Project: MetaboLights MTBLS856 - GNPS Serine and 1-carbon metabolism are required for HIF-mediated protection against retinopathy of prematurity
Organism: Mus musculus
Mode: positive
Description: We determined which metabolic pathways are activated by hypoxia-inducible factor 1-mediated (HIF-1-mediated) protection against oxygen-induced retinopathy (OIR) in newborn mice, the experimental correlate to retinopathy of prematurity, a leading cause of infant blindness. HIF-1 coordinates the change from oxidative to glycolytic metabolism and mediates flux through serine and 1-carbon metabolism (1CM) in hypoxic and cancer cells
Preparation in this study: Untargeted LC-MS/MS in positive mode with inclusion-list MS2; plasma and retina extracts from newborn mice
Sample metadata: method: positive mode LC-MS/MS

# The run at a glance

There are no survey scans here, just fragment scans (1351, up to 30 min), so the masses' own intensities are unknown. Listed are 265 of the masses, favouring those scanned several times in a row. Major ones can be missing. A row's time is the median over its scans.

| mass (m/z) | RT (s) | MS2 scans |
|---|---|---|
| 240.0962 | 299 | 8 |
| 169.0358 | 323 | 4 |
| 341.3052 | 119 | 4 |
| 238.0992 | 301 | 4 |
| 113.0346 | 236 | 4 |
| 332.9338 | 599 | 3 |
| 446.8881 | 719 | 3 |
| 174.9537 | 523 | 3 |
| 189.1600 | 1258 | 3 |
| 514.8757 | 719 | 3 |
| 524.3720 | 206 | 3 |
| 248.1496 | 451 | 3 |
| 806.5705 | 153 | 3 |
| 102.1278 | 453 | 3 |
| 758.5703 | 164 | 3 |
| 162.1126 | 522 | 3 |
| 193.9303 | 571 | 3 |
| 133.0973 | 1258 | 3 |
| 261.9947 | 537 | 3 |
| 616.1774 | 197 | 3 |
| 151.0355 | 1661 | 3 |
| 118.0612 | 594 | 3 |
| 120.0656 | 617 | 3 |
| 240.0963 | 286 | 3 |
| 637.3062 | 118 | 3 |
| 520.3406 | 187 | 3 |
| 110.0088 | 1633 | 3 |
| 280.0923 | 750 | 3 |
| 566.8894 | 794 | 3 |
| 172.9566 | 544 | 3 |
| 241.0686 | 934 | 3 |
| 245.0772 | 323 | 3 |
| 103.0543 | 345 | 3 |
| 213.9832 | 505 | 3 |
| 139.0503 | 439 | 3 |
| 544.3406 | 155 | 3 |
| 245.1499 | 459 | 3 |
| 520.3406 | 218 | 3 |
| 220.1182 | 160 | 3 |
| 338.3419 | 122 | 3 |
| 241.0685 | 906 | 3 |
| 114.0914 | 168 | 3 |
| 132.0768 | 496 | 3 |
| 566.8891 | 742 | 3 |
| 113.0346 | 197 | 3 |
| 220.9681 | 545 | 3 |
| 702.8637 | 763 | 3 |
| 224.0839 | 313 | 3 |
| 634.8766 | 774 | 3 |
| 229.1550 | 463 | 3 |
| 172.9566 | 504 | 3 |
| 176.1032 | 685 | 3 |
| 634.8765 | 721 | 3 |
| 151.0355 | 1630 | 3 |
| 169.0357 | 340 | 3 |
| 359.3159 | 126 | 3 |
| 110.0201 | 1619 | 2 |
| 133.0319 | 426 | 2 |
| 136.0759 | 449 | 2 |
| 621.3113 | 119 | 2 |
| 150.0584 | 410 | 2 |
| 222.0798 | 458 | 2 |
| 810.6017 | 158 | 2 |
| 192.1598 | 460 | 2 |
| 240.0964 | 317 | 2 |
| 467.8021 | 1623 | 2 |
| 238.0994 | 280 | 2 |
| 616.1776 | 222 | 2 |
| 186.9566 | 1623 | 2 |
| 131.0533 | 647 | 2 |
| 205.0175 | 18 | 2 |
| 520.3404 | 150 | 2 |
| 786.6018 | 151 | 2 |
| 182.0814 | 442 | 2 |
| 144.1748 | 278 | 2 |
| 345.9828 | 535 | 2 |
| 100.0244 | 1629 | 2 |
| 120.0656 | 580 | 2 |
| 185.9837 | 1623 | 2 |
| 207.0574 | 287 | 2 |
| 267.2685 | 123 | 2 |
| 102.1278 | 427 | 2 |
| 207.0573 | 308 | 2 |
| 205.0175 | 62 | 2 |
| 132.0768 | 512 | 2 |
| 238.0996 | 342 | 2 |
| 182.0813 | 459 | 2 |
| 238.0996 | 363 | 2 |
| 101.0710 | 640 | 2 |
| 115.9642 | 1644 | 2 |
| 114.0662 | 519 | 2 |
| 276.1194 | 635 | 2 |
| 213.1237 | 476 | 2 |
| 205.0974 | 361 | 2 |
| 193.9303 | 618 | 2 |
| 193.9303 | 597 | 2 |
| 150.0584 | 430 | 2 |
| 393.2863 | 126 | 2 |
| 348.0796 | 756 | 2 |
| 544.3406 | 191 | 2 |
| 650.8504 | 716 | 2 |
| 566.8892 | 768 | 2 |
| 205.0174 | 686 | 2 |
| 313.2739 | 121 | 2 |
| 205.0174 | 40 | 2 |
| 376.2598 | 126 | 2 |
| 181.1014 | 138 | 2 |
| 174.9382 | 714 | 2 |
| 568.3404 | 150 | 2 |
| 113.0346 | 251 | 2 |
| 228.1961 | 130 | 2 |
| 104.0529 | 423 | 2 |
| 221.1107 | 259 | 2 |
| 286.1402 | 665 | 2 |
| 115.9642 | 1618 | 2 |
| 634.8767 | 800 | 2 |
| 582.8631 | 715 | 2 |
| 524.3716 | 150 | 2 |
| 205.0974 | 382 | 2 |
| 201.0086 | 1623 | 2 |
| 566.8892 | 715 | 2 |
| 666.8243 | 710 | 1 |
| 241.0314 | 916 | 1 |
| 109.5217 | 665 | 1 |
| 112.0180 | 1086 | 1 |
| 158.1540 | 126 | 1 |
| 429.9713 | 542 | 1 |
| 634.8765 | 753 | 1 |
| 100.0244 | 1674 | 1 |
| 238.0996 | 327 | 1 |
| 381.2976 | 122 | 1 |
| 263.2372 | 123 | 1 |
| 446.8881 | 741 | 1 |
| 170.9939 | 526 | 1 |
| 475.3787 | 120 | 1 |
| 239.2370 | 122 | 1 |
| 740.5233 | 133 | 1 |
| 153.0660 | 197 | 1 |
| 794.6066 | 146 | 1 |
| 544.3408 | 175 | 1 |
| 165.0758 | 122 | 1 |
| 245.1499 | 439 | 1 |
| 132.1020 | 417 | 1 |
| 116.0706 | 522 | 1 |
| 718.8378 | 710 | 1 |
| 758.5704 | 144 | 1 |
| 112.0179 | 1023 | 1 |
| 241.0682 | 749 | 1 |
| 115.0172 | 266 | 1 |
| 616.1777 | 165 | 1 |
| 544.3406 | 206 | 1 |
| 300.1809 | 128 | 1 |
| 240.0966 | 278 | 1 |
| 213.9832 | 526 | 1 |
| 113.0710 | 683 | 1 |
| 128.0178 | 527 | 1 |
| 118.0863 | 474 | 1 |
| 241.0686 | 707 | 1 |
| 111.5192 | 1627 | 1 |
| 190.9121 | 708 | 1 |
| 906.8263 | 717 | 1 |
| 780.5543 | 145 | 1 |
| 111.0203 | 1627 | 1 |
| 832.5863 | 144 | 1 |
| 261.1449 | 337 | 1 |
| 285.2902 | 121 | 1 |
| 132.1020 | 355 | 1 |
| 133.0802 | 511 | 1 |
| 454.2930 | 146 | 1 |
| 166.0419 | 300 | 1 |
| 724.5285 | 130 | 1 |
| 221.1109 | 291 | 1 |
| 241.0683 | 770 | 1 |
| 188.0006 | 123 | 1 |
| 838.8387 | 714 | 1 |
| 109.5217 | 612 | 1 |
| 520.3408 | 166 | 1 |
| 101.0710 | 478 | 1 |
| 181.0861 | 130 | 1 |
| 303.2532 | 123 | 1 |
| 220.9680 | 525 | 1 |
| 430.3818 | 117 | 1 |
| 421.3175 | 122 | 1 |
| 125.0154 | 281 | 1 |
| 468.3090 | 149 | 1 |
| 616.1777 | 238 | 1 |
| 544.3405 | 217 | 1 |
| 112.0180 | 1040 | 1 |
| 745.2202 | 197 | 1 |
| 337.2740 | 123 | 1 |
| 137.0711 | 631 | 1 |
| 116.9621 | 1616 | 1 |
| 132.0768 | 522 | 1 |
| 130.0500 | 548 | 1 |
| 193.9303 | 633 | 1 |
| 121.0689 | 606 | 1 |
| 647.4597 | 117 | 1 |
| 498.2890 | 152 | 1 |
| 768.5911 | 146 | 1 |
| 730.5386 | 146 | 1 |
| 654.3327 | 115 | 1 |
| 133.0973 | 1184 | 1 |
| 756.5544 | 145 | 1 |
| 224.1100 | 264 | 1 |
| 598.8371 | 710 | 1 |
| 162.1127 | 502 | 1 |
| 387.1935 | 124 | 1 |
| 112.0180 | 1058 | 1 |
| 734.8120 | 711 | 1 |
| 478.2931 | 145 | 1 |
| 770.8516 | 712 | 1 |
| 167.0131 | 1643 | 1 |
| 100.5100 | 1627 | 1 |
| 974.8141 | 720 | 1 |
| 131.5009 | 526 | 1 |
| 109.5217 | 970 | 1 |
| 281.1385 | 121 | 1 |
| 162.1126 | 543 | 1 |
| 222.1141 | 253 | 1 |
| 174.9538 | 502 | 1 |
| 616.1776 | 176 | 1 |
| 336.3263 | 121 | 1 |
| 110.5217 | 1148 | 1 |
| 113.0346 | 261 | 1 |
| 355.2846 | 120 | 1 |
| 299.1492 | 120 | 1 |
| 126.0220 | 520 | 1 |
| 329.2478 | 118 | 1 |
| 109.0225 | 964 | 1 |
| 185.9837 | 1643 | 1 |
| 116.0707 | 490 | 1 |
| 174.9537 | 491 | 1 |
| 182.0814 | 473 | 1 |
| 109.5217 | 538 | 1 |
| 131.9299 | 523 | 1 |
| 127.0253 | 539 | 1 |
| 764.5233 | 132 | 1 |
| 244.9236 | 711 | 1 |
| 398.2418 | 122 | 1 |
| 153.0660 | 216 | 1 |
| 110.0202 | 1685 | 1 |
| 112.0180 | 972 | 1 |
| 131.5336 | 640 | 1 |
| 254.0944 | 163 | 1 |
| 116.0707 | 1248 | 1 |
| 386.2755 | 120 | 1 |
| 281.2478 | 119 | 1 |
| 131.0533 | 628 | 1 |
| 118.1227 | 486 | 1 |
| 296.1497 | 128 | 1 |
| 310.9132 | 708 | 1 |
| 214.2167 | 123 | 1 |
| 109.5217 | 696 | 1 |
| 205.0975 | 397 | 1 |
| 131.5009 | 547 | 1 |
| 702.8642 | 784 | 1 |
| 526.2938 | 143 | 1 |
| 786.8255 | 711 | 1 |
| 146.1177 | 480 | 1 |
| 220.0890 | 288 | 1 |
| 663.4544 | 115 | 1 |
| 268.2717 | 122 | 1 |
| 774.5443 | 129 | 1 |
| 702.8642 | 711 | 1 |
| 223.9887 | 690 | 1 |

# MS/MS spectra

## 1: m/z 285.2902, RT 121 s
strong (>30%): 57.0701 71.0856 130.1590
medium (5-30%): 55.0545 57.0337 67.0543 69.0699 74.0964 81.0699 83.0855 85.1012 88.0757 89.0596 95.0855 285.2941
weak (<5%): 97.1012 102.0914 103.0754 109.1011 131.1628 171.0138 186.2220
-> [M+H]+ of C17H36N2O; best candidate, uncertain: 1,1,3,3-Tetrabutylurea, CCCCN(CCCC)C(O)=[N+](CCCC)CCCC.
Peaks:
  55.0545 = C4H7+
  57.0337 = C3H5O+
  57.0701 = C4H9+
  67.0543 = C5H7+
  69.0699 = C5H9+
  71.0856 = C5H11+
  74.0964 = C4H12N+
  81.0699 = C6H9+
  83.0855 = C6H11+
  85.1012 = C6H13+
  88.0757 = C4H10NO+
  95.0855 = C7H11+
  97.1012 = C7H13+
  130.1590 = C8H20N+
Ranked candidates for C17H37N2O [M+H]+:
  1,1,3,3-Tetrabutylurea, CCCCN(CCCC)C(O)=[N+](CCCC)CCCC: 0.66
  other: 0.34

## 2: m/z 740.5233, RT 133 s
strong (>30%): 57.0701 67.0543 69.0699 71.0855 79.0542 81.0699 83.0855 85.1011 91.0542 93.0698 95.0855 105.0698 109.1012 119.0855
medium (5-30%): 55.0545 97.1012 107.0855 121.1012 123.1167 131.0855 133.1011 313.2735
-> Lipid PE 36:4 (C41H74NO8P, [M+H]+); chains and positions are not fixed.
Peaks:
  55.0545 = C4H7+
  57.0701 = C4H9+
  67.0543 = C5H7+
  69.0699 = C5H9+
  71.0855 = C5H11+
  79.0542 = C6H7+
  81.0699 = C6H9+
  83.0855 = C6H11+
  85.1011 = C6H13+
  91.0542 = C7H7+
  93.0698 = C7H9+
  95.0855 = C7H11+
  97.1012 = C7H13+
  105.0698 = C8H9+
  107.0855 = C8H11+
  109.1012 = C8H13+
  119.0855 = C9H11+
  121.1012 = C9H13+
  123.1167 = C9H15+
  131.0855 = C10H11+
  133.1011 = C10H13+
  313.2735 = C19H37O3+

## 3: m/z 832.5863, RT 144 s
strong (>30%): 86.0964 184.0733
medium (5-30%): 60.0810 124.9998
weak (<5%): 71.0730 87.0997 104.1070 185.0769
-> phosphatidylcholine; PC 40:7; C48H82NO8P; [M+H]+.
Peaks:
  60.0810 = C3H10N+
  86.0964 = C5H12N+
  124.9998 = C2H6O4P+
  184.0733 = C5H15NO4P+

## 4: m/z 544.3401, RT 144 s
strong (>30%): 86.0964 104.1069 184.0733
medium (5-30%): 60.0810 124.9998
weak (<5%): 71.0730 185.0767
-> lysophosphatidylcholine; LPC 20:4; C28H50NO7P; [M+H]+.
Peaks:
  60.0810 = C3H10N+
  86.0964 = C5H12N+
  104.1069 = C5H14NO+
  124.9998 = C2H6O4P+
  184.0733 = C5H15NO4P+

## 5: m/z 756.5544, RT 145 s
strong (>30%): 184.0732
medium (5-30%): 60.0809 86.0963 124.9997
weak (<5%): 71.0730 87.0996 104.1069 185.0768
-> Level 3: PC 34:3 | C42H78NO8P | [M+H]+.
Peaks:
  60.0809 = C3H10N+
  86.0963 = C5H12N+
  124.9997 = C2H6O4P+
  184.0732 = C5H15NO4P+

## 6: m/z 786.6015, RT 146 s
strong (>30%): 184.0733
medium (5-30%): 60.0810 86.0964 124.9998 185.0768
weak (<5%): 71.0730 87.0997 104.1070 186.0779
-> phosphatidylcholine; PC 36:2; C44H84NO8P; [M+H]+. Sum composition; the individual chains are not resolved.
Peaks:
  60.0810 = C3H10N+
  86.0964 = C5H12N+
  124.9998 = C2H6O4P+
  184.0733 = C5H15NO4P+

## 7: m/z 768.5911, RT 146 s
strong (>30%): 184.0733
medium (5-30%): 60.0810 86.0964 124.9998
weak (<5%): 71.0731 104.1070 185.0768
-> ether phosphatidylcholine; PC O-36:4; C44H82NO7P; [M+H]+. Only the total of carbons and double bonds is known.
Peaks:
  60.0810 = C3H10N+
  86.0964 = C5H12N+
  124.9998 = C2H6O4P+
  184.0733 = C5H15NO4P+

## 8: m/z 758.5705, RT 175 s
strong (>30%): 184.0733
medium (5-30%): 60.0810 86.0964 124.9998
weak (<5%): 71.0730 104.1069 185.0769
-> Level 3: PC 34:2 | C42H80NO8P | [M+H]+.
Peaks:
  60.0810 = C3H10N+
  86.0964 = C5H12N+
  124.9998 = C2H6O4P+
  184.0733 = C5H15NO4P+

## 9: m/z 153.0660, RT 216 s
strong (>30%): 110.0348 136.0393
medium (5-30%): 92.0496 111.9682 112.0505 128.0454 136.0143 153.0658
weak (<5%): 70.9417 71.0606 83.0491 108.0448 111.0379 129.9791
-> Likely N1-Methyl-4-pyridone-3-carboxamide, Cn1ccc(=O)c(C(N)=O)c1 (C7H8N2O2, [M+H]+).

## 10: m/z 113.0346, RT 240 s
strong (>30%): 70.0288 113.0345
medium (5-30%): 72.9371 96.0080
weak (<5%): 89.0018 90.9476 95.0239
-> Uracil, C4H4N2O2, [M+H]+, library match (level 2). SMILES O=c1cc[nH]c(=O)[nH]1. Belongs to Organoheterocyclic compounds > Diazines.
Peaks:
  70.0288 = C3H4NO+ loss of HNCO
  95.0239 = C4H3N2O+ loss of H2O
  96.0080 = C4H2NO2+ loss of NH3
  113.0345 = C4H5N2O2+ (precursor)

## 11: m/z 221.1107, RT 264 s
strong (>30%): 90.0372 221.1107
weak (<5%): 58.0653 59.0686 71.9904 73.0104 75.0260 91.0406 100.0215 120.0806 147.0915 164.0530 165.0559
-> [M+H]+, C12H16N2S, Cc1cccc(C)c1NC1=NCCCS1, Xylazine [level 2]. (Benzene and substituted derivatives).
Peaks:
  58.0653 = C3H8N+
  71.9904 = C2H2NS+
  73.0104 = C3H5S+
  75.0260 = C3H7S+
  90.0372 = C3H8NS+
  100.0215 = C4H6NS+ from *C1=NCCCS1
  120.0806 = C8H10N+ from *Nc1c(C)cccc1C
  147.0915 = C9H11N2+ loss of C3H6S
  164.0530 = C9H10NS+ loss of C3H7N
  221.1107 = C12H17N2S+ (precursor)

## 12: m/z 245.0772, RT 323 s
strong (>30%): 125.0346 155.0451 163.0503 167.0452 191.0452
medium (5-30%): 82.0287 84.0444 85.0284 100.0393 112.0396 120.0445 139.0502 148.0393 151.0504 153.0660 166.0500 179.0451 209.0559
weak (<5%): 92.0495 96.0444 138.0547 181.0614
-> C9H12N2O6, seen as [M+H]+. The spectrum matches Pseudouridine, OCC1OC(c2cnc(O)nc2O)C(O)C1O (MSI level 2). Compound class: Nucleosides, nucleotides, and analogues > Nucleoside and nucleotide analogues.
Peaks:
  82.0287 = C4H4NO+
  84.0444 = C4H6NO+
  85.0284 = C4H5O2+
  92.0495 = C6H6N+
  96.0444 = C5H6NO+
  100.0393 = C4H6NO2+
  112.0396 = C5H6NO2+
  120.0445 = C7H6NO+
  125.0346 = C5H5N2O2+
  138.0547 = C7H8NO2+
  139.0502 = C6H7N2O2+
  148.0393 = C8H6NO2+
  151.0504 = C7H7N2O2+ loss of C2H6O4
  153.0660 = C7H9N2O2+ loss of C2H4O4
  155.0451 = C6H7N2O3+ loss of C3H6O3
  163.0503 = C8H7N2O2+
  166.0500 = C8H8NO3+ loss of CH5NO3
  167.0452 = C7H7N2O3+ loss of C2H6O3
  179.0451 = C8H7N2O3+
  181.0614 = C8H9N2O3+ loss of CH2O2 + H2O
  191.0452 = C9H7N2O3+ loss of 3 H2O
  209.0559 = C9H9N2O4+ loss of 2 H2O

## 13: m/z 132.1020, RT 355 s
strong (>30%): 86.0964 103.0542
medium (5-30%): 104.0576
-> Tentatively Leucine, CC(C)CC(N)C(=O)O or a related isomer (C6H13NO2, [M+H]+). Much of the strong signal is not assigned to this ion.

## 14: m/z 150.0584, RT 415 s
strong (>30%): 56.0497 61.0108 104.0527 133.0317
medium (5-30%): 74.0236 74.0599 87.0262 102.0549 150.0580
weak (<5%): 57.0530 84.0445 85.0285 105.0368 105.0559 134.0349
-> Methionine, C5H11NO2S, [M+H]+, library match (level 2). SMILES CSCCC(N)C(=O)O. Compound class: Carboxylic acids and derivatives.
Peaks:
  56.0497 = C3H6N+ loss of C2H6O2S
  61.0108 = C2H5S+ loss of C3H7NO2
  74.0236 = C2H4NO2+ loss of C3H8S
  74.0599 = C3H8NO+ loss of C2H4OS
  84.0445 = C4H6NO+
  85.0285 = C4H5O2+
  87.0262 = C4H7S+ loss of CH5NO2
  102.0549 = C4H8NO2+ loss of CH4S
  104.0527 = C4H10NS+ loss of CH2O2
  105.0368 = C4H9OS+ loss of CH3NO
  133.0317 = C5H9O2S+ loss of NH3
  150.0580 = C5H12NO2S+ (precursor)

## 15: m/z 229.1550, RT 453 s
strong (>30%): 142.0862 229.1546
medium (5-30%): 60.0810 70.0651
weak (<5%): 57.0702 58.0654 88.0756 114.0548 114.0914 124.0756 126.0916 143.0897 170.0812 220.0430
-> Likely Tmap, CC(C(=O)N1CCCC1C(=O)[O-])[N+](C)(C)C (C11H21N2O3, [M]+). Likely class: Carboxylic acids and derivatives.
Peaks:
  58.0654 = C3H8N+
  60.0810 = C3H10N+ protonated trimethylamine
  70.0651 = C4H8N+ pyrrolinium (proline/pyrrolidine immonium)
  114.0548 = C5H8NO2+
  124.0756 = C7H10NO+
  142.0862 = C7H12NO2+ loss of C4H9NO
  170.0812 = C8H12NO3+ loss of C3H9N
  229.1546 = C11H21N2O3+ (precursor)
Ranked candidates for C11H20N2O3 [M]+:
  Tmap, CC(C(=O)N1CCCC1C(=O)[O-])[N+](C)(C)C: 0.71
  other: 0.29

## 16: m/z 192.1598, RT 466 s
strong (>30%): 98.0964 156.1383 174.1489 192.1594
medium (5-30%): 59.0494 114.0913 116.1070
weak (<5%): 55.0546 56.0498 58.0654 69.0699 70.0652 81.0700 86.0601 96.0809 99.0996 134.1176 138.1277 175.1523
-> Triisopropanolamine, C9H21NO3, [M+H]+, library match (level 2). SMILES CC(O)CN(CC(C)O)CC(C)O.
Peaks:
  59.0494 = C3H7O+
  81.0700 = C6H9+
  96.0809 = C6H10N+
  98.0964 = C6H12N+
  114.0913 = C6H12NO+
  116.1070 = C6H14NO+ loss of C3H8O2
  138.1277 = C9H16N+ loss of 3 H2O
  156.1383 = C9H18NO+ loss of 2 H2O
  174.1489 = C9H20NO2+ loss of H2O
  192.1594 = C9H22NO3+ (precursor)

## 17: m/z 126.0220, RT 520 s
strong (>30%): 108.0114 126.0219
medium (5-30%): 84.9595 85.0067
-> [M+H]+ of C2H7NO3S; best candidate, uncertain: Taurine, NCCS(=O)(=O)O.
Peaks:
  108.0114 = C2H6NO2S+ loss of H2O
  126.0219 = C2H8NO3S+ (precursor)
Ranked candidates for C2H7NO3S [M+H]+:
  Taurine, NCCS(=O)(=O)O: 0.68
  other: 0.32

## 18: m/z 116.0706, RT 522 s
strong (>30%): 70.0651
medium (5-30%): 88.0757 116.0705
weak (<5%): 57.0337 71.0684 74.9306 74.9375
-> [M+H]+ of C5H9NO2; probably Proline, O=C(O)C1CCCN1 or a near isomer. Likely class: Carboxylic acids and derivatives.
Peaks:
  70.0651 = C4H8N+ loss of CH2O2
  88.0757 = C4H10NO+ loss of CO
  116.0705 = C5H10NO2+ (precursor)
Ranked candidates for C5H9NO2 [M+H]+:
  Proline, O=C(O)C1CCCN1: 0.38
  other: 0.62

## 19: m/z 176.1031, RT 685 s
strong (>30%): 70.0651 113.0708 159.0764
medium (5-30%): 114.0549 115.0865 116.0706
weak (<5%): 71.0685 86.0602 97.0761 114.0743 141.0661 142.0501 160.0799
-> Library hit: Citrulline; C6H13N3O3; [M+H]+; NC(=O)NCCCC(N)C(=O)O. Belongs to Organic acids and derivatives > Carboxylic acids and derivatives.
Peaks:
  70.0651 = C4H8N+
  86.0602 = C4H8NO+ loss of C2H6N2O2
  97.0761 = C5H9N2+ loss of CH5NO3
  113.0708 = C5H9N2O+ loss of CH5NO2
  114.0549 = C5H8NO2+ loss of CH6N2O
  115.0865 = C5H11N2O+ loss of CH3NO2
  116.0706 = C5H10NO2+ from *CCCC(N)C(=O)O
  141.0661 = C6H9N2O2+ loss of H2O + NH3
  159.0764 = C6H11N2O3+ loss of NH3

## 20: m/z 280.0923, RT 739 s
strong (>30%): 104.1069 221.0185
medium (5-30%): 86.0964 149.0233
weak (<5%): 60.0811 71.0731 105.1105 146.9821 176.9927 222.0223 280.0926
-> Putatively Glycero-3-phosphocholine (C8H20NO6P, [M+Na]+): C[N+](C)(C)CCOP(=O)([O-])OCC(O)CO. (Lipids and lipid-like molecules / Glycerophospholipids).
Peaks:
  60.0811 = C3H10N+ protonated trimethylamine
  86.0964 = C5H12N+
  104.1069 = C5H14NO+ choline
  146.9821 = C2H5NaO4P+
  176.9927 = C3H7NaO5P+
  221.0185 = C5H11NaO6P+ from *CCOP(=O)([O-])OCC(O)CO
  280.0926 = C8H20NNaO6P+ (precursor)

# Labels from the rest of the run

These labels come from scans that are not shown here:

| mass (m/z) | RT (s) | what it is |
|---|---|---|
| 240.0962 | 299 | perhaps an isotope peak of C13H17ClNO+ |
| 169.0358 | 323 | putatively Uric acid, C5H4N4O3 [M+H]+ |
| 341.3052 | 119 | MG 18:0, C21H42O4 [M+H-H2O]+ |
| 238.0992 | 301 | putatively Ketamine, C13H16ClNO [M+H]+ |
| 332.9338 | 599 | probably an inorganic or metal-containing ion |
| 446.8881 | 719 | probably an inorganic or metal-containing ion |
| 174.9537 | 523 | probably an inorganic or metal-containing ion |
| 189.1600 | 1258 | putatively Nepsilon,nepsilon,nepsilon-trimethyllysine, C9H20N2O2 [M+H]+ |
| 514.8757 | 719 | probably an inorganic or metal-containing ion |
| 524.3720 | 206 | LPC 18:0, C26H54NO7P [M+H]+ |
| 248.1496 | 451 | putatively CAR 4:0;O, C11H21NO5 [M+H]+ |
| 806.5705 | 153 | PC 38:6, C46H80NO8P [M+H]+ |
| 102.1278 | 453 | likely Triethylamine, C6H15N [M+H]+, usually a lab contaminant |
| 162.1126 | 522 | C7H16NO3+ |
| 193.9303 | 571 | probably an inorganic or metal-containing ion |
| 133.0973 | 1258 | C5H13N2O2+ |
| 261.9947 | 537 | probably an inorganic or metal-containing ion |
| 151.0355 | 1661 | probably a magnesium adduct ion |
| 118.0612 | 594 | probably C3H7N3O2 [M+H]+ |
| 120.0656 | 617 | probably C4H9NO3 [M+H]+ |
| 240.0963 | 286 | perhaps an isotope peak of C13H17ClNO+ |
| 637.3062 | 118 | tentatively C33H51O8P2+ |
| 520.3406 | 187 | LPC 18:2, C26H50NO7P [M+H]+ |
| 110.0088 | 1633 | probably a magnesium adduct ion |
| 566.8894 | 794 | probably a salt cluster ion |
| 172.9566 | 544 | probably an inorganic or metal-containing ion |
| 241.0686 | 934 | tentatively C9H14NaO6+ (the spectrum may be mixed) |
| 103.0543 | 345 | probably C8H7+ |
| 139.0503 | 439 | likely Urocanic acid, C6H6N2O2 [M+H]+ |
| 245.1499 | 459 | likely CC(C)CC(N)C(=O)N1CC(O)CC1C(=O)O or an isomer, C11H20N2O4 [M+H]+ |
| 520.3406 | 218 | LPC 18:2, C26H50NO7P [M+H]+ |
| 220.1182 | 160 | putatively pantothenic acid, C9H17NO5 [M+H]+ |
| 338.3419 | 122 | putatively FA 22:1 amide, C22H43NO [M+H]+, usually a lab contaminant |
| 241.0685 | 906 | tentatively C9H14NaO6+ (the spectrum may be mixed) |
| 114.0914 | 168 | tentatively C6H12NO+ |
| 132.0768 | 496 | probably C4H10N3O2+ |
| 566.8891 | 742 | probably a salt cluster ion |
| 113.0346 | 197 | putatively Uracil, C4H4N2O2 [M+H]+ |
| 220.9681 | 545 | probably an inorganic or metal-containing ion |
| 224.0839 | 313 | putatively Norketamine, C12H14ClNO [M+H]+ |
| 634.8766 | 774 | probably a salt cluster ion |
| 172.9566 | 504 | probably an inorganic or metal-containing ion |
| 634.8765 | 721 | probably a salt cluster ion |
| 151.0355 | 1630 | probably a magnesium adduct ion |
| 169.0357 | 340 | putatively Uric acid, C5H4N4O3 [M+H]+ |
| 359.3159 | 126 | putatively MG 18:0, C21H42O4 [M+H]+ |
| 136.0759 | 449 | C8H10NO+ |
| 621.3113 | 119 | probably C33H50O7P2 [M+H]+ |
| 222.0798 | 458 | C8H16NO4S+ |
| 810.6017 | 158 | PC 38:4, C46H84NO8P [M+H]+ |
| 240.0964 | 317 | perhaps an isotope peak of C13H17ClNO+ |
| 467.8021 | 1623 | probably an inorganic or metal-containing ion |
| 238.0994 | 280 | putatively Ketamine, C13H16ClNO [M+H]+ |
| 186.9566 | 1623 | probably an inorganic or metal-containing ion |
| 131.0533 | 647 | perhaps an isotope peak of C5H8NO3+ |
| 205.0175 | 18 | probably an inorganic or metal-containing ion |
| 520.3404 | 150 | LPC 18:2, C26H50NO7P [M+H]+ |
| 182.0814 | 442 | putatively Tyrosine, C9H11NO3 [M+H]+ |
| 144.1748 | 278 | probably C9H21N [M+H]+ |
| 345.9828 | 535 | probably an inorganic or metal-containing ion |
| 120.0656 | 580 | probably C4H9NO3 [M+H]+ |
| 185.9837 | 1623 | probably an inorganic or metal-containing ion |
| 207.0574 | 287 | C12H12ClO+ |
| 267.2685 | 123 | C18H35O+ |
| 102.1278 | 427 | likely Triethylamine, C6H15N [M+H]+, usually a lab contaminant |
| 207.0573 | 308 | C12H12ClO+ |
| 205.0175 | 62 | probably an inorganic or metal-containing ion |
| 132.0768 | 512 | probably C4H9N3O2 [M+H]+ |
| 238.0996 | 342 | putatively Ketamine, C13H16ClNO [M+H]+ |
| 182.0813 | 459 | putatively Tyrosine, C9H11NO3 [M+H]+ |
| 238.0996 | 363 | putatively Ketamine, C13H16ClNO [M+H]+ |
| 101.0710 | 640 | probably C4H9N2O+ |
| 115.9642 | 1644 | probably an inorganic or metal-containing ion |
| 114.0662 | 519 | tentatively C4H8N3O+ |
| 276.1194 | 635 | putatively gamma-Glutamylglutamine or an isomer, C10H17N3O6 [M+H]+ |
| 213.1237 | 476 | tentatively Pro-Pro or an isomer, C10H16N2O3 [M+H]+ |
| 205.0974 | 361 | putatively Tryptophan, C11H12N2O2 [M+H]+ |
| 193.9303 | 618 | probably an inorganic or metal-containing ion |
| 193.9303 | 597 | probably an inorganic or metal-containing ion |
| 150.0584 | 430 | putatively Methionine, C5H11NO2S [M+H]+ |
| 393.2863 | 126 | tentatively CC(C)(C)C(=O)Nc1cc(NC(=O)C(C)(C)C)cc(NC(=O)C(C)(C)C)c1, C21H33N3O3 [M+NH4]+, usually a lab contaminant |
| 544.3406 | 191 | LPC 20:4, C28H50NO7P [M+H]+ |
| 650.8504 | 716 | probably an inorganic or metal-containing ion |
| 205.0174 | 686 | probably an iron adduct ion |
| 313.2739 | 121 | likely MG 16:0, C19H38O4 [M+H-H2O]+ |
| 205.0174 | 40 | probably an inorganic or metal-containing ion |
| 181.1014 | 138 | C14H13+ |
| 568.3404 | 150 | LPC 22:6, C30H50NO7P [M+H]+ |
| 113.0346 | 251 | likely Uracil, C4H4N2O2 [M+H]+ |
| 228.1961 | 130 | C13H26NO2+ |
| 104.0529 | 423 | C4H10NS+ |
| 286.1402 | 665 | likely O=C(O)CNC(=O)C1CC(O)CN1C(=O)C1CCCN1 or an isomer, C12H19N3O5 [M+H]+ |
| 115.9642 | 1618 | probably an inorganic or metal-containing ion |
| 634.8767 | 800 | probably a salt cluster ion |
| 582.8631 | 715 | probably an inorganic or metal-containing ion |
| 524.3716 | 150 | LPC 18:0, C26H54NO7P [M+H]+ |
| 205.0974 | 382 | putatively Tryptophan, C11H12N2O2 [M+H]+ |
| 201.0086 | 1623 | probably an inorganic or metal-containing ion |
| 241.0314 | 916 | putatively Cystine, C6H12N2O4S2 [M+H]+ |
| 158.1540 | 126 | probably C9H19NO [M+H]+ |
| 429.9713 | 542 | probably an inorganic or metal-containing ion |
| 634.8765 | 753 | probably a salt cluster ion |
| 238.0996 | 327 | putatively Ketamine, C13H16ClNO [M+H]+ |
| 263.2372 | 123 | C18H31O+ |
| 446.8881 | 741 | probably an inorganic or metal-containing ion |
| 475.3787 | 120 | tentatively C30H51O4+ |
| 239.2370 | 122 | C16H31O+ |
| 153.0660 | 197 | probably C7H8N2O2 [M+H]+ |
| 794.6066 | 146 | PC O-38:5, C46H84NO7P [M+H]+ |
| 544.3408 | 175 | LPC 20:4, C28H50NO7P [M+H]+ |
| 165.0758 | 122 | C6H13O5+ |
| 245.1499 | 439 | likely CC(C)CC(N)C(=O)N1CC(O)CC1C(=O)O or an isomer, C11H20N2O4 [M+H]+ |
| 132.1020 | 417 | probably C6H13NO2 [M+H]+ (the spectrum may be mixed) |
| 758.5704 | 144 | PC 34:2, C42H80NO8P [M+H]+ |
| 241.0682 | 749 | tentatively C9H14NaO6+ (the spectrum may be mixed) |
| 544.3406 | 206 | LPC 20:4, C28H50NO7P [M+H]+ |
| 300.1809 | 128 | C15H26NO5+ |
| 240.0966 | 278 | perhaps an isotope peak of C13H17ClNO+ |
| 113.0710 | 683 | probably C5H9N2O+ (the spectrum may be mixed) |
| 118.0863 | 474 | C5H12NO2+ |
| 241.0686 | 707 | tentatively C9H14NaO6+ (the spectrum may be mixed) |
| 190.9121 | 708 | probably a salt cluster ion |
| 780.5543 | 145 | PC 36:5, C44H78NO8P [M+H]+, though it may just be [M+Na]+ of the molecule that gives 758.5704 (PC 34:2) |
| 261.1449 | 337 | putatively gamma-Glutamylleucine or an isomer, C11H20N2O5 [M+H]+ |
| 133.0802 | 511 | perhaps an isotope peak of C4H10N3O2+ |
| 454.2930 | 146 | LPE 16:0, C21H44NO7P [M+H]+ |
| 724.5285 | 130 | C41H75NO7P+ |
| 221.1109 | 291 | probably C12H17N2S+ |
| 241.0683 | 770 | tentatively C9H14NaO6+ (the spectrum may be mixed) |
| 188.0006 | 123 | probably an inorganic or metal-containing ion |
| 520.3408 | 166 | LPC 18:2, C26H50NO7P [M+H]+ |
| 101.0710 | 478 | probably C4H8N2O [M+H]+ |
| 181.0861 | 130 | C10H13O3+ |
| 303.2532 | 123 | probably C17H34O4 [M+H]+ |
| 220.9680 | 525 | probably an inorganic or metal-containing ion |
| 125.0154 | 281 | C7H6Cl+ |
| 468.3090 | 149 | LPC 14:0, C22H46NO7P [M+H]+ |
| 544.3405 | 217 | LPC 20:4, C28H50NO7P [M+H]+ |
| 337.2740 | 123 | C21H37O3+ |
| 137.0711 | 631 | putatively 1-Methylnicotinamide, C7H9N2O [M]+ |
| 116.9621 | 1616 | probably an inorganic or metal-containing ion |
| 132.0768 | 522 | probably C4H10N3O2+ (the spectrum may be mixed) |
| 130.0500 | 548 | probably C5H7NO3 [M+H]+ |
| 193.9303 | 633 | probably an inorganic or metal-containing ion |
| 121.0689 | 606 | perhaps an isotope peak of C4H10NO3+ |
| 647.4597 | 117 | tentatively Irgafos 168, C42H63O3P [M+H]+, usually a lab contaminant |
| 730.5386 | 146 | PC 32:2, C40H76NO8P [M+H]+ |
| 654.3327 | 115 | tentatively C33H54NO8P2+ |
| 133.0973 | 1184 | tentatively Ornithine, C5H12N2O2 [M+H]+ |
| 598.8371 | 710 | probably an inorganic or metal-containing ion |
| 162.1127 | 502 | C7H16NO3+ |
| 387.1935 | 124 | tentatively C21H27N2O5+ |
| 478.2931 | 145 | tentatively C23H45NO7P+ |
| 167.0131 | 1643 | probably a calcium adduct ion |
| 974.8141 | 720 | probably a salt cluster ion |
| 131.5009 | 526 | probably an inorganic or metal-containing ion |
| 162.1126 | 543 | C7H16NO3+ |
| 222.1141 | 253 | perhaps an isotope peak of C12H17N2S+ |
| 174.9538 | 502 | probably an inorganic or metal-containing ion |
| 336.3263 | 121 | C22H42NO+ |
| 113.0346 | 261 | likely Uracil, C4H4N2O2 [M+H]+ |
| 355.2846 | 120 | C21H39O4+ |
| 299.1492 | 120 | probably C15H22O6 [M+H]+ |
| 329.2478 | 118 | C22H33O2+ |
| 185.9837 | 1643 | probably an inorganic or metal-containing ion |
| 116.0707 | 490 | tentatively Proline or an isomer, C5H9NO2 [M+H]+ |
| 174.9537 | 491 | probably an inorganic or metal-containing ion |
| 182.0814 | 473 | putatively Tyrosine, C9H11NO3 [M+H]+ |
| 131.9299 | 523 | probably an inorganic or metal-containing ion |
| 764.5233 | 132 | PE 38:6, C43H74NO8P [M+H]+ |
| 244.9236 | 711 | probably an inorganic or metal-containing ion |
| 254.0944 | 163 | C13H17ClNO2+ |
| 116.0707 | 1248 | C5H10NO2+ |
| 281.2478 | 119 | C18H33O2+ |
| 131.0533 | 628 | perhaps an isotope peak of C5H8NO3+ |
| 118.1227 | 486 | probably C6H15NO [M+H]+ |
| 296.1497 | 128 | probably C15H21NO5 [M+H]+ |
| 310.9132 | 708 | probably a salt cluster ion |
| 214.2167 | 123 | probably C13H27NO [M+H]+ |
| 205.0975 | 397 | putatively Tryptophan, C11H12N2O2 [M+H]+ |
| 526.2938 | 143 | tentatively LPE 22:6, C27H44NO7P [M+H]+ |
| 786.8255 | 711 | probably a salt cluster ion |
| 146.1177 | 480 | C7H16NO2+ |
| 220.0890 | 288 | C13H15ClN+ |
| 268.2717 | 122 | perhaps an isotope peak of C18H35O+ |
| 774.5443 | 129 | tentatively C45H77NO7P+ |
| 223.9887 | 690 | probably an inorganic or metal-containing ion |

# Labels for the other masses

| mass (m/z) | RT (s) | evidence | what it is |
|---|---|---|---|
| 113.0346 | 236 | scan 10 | putatively Uracil, C4H4N2O2 [M+H]+ |
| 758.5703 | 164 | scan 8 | PC 34:2, C42H80NO8P [M+H]+ |
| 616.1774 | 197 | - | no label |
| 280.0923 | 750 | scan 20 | putatively Glycero-3-phosphocholine, C8H20NO6P [M+Na]+ |
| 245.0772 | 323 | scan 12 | putatively Pseudouridine, C9H12N2O6 [M+H]+ |
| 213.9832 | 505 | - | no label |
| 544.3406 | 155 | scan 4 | LPC 20:4, C28H50NO7P [M+H]+ |
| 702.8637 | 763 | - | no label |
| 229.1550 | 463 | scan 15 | likely Tmap, C11H21N2O3 [M]+ |
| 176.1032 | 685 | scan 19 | putatively Citrulline, C6H13N3O3 [M+H]+ |
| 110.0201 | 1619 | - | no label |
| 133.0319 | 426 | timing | probably [M+H-NH3]+ of the molecule that gives 150.0584 (putatively Methionine) |
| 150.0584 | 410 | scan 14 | putatively Methionine, C5H11NO2S [M+H]+ |
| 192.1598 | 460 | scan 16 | putatively Triisopropanolamine, C9H21NO3 [M+H]+, usually a lab contaminant |
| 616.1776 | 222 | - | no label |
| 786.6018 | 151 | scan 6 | PC 36:2, C44H84NO8P [M+H]+ |
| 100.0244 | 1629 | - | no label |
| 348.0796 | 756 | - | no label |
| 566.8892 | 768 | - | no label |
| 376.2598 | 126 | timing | probably [M+H]+ of the molecule that gives 393.2863 (C21H33N3O3), usually a lab contaminant |
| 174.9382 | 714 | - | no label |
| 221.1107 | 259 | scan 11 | putatively Xylazine, C12H16N2S [M+H]+ |
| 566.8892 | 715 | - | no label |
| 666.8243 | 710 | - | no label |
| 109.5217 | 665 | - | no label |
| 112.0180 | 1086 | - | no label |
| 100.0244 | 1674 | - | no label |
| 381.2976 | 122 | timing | probably [M+Na]+ of the molecule that gives 359.3159 (putatively MG 18:0) |
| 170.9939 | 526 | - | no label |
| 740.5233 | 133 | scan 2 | PE 36:4, C41H74NO8P [M+H]+ |
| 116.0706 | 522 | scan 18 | likely Proline or an isomer, C5H9NO2 [M+H]+ |
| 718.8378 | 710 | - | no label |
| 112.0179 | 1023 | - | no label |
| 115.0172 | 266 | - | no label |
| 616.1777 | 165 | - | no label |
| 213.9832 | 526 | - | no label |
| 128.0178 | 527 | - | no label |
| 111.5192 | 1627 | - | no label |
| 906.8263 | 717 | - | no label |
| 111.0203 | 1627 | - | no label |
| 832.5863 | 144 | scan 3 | PC 40:7, C48H82NO8P [M+H]+ |
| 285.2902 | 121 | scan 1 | tentatively 1,1,3,3-Tetrabutylurea, C17H36N2O [M+H]+, usually a lab contaminant |
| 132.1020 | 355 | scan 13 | tentatively Leucine or an isomer, C6H13NO2 [M+H]+ (the spectrum may be mixed) |
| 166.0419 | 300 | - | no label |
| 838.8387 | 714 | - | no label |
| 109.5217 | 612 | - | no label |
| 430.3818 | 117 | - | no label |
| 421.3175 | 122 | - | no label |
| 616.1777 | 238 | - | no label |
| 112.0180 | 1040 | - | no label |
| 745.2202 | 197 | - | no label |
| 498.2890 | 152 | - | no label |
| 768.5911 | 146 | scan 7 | PC O-36:4, C44H82NO7P [M+H]+ |
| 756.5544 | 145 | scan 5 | PC 34:3, C42H78NO8P [M+H]+ |
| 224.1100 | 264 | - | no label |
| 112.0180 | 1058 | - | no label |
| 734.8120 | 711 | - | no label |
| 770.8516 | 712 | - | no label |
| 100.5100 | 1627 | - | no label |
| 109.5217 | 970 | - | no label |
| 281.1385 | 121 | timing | probably [M+H-H2O]+ of the molecule that gives 299.1492 (C15H22O6) |
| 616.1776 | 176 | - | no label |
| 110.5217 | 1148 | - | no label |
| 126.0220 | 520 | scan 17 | tentatively Taurine, C2H7NO3S [M+H]+ |
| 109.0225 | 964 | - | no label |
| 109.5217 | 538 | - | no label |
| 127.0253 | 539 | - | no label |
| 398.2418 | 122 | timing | probably [M+Na]+ of the molecule that gives 393.2863 (C21H33N3O3), usually a lab contaminant |
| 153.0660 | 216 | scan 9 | likely N1-Methyl-4-pyridone-3-carboxamide, C7H8N2O2 [M+H]+ |
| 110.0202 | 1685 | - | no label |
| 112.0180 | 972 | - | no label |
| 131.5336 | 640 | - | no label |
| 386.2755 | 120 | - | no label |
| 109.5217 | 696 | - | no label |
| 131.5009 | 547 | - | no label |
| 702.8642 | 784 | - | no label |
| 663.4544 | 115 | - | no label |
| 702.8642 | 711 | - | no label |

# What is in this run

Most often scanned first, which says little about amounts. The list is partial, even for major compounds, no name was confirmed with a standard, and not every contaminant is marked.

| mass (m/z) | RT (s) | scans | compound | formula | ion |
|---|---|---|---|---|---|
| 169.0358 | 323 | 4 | putatively Uric acid | C5H4N4O3 | [M+H]+ |
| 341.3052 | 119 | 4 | MG 18:0 | C21H42O4 | [M+H-H2O]+ |
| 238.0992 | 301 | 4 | putatively Ketamine | C13H16ClNO | [M+H]+ |
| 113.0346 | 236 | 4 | putatively Uracil | C4H4N2O2 | [M+H]+ |
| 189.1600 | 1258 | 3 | putatively Nepsilon,nepsilon,nepsilon-trimethyllysine | C9H20N2O2 | [M+H]+ |
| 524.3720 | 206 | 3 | LPC 18:0 | C26H54NO7P | [M+H]+ |
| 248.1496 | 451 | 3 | putatively CAR 4:0;O | C11H21NO5 | [M+H]+ |
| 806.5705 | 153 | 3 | PC 38:6 | C46H80NO8P | [M+H]+ |
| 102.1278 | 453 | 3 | likely Triethylamine, usually a lab contaminant | C6H15N | [M+H]+ |
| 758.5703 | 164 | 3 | PC 34:2 | C42H80NO8P | [M+H]+ |
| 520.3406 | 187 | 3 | LPC 18:2 | C26H50NO7P | [M+H]+ |
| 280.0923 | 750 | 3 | putatively Glycero-3-phosphocholine | C8H20NO6P | [M+Na]+ |
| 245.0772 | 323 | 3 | putatively Pseudouridine | C9H12N2O6 | [M+H]+ |
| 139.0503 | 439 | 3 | likely Urocanic acid | C6H6N2O2 | [M+H]+ |
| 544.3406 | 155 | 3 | LPC 20:4 | C28H50NO7P | [M+H]+ |
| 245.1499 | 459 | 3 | likely CC(C)CC(N)C(=O)N1CC(O)CC1C(=O)O or an isomer | C11H20N2O4 | [M+H]+ |
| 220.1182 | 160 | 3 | putatively pantothenic acid | C9H17NO5 | [M+H]+ |
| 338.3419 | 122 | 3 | putatively FA 22:1 amide, usually a lab contaminant | C22H43NO | [M+H]+ |
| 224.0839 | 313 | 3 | putatively Norketamine | C12H14ClNO | [M+H]+ |
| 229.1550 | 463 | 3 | likely Tmap | C11H21N2O3 | [M]+ |
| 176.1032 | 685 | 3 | putatively Citrulline | C6H13N3O3 | [M+H]+ |
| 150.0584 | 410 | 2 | putatively Methionine | C5H11NO2S | [M+H]+ |
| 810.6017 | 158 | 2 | PC 38:4 | C46H84NO8P | [M+H]+ |
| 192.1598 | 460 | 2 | putatively Triisopropanolamine, usually a lab contaminant | C9H21NO3 | [M+H]+ |
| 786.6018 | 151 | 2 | PC 36:2 | C44H84NO8P | [M+H]+ |
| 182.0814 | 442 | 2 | putatively Tyrosine | C9H11NO3 | [M+H]+ |
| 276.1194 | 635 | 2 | putatively gamma-Glutamylglutamine or an isomer | C10H17N3O6 | [M+H]+ |
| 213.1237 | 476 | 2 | tentatively Pro-Pro or an isomer | C10H16N2O3 | [M+H]+ |
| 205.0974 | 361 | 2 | putatively Tryptophan | C11H12N2O2 | [M+H]+ |
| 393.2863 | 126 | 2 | tentatively CC(C)(C)C(=O)Nc1cc(NC(=O)C(C)(C)C)cc(NC(=O)C(C)(C)C)c1, usually a lab contaminant | C21H33N3O3 | [M+NH4]+ |
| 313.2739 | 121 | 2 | likely MG 16:0 | C19H38O4 | [M+H-H2O]+ |
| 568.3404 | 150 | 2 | LPC 22:6 | C30H50NO7P | [M+H]+ |
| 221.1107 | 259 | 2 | putatively Xylazine | C12H16N2S | [M+H]+ |
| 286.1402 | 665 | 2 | likely O=C(O)CNC(=O)C1CC(O)CN1C(=O)C1CCCN1 or an isomer | C12H19N3O5 | [M+H]+ |
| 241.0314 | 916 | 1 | putatively Cystine | C6H12N2O4S2 | [M+H]+ |
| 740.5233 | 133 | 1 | PE 36:4 | C41H74NO8P | [M+H]+ |
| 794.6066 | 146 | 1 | PC O-38:5 | C46H84NO7P | [M+H]+ |
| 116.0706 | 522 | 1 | likely Proline or an isomer | C5H9NO2 | [M+H]+ |
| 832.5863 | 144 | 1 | PC 40:7 | C48H82NO8P | [M+H]+ |
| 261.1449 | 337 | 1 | putatively gamma-Glutamylleucine or an isomer | C11H20N2O5 | [M+H]+ |
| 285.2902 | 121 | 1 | tentatively 1,1,3,3-Tetrabutylurea, usually a lab contaminant | C17H36N2O | [M+H]+ |
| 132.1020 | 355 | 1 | tentatively Leucine or an isomer (the spectrum may be mixed) | C6H13NO2 | [M+H]+ |
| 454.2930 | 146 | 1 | LPE 16:0 | C21H44NO7P | [M+H]+ |
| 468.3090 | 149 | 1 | LPC 14:0 | C22H46NO7P | [M+H]+ |
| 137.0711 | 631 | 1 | putatively 1-Methylnicotinamide | C7H9N2O | [M]+ |
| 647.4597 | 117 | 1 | tentatively Irgafos 168, usually a lab contaminant | C42H63O3P | [M+H]+ |
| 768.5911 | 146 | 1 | PC O-36:4 | C44H82NO7P | [M+H]+ |
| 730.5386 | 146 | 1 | PC 32:2 | C40H76NO8P | [M+H]+ |
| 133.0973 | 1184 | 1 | tentatively Ornithine | C5H12N2O2 | [M+H]+ |
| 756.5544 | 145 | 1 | PC 34:3 | C42H78NO8P | [M+H]+ |
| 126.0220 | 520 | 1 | tentatively Taurine | C2H7NO3S | [M+H]+ |
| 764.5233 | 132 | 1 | PE 38:6 | C43H74NO8P | [M+H]+ |
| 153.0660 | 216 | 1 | likely N1-Methyl-4-pyridone-3-carboxamide | C7H8N2O2 | [M+H]+ |
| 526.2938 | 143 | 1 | tentatively LPE 22:6 | C27H44NO7P | [M+H]+ |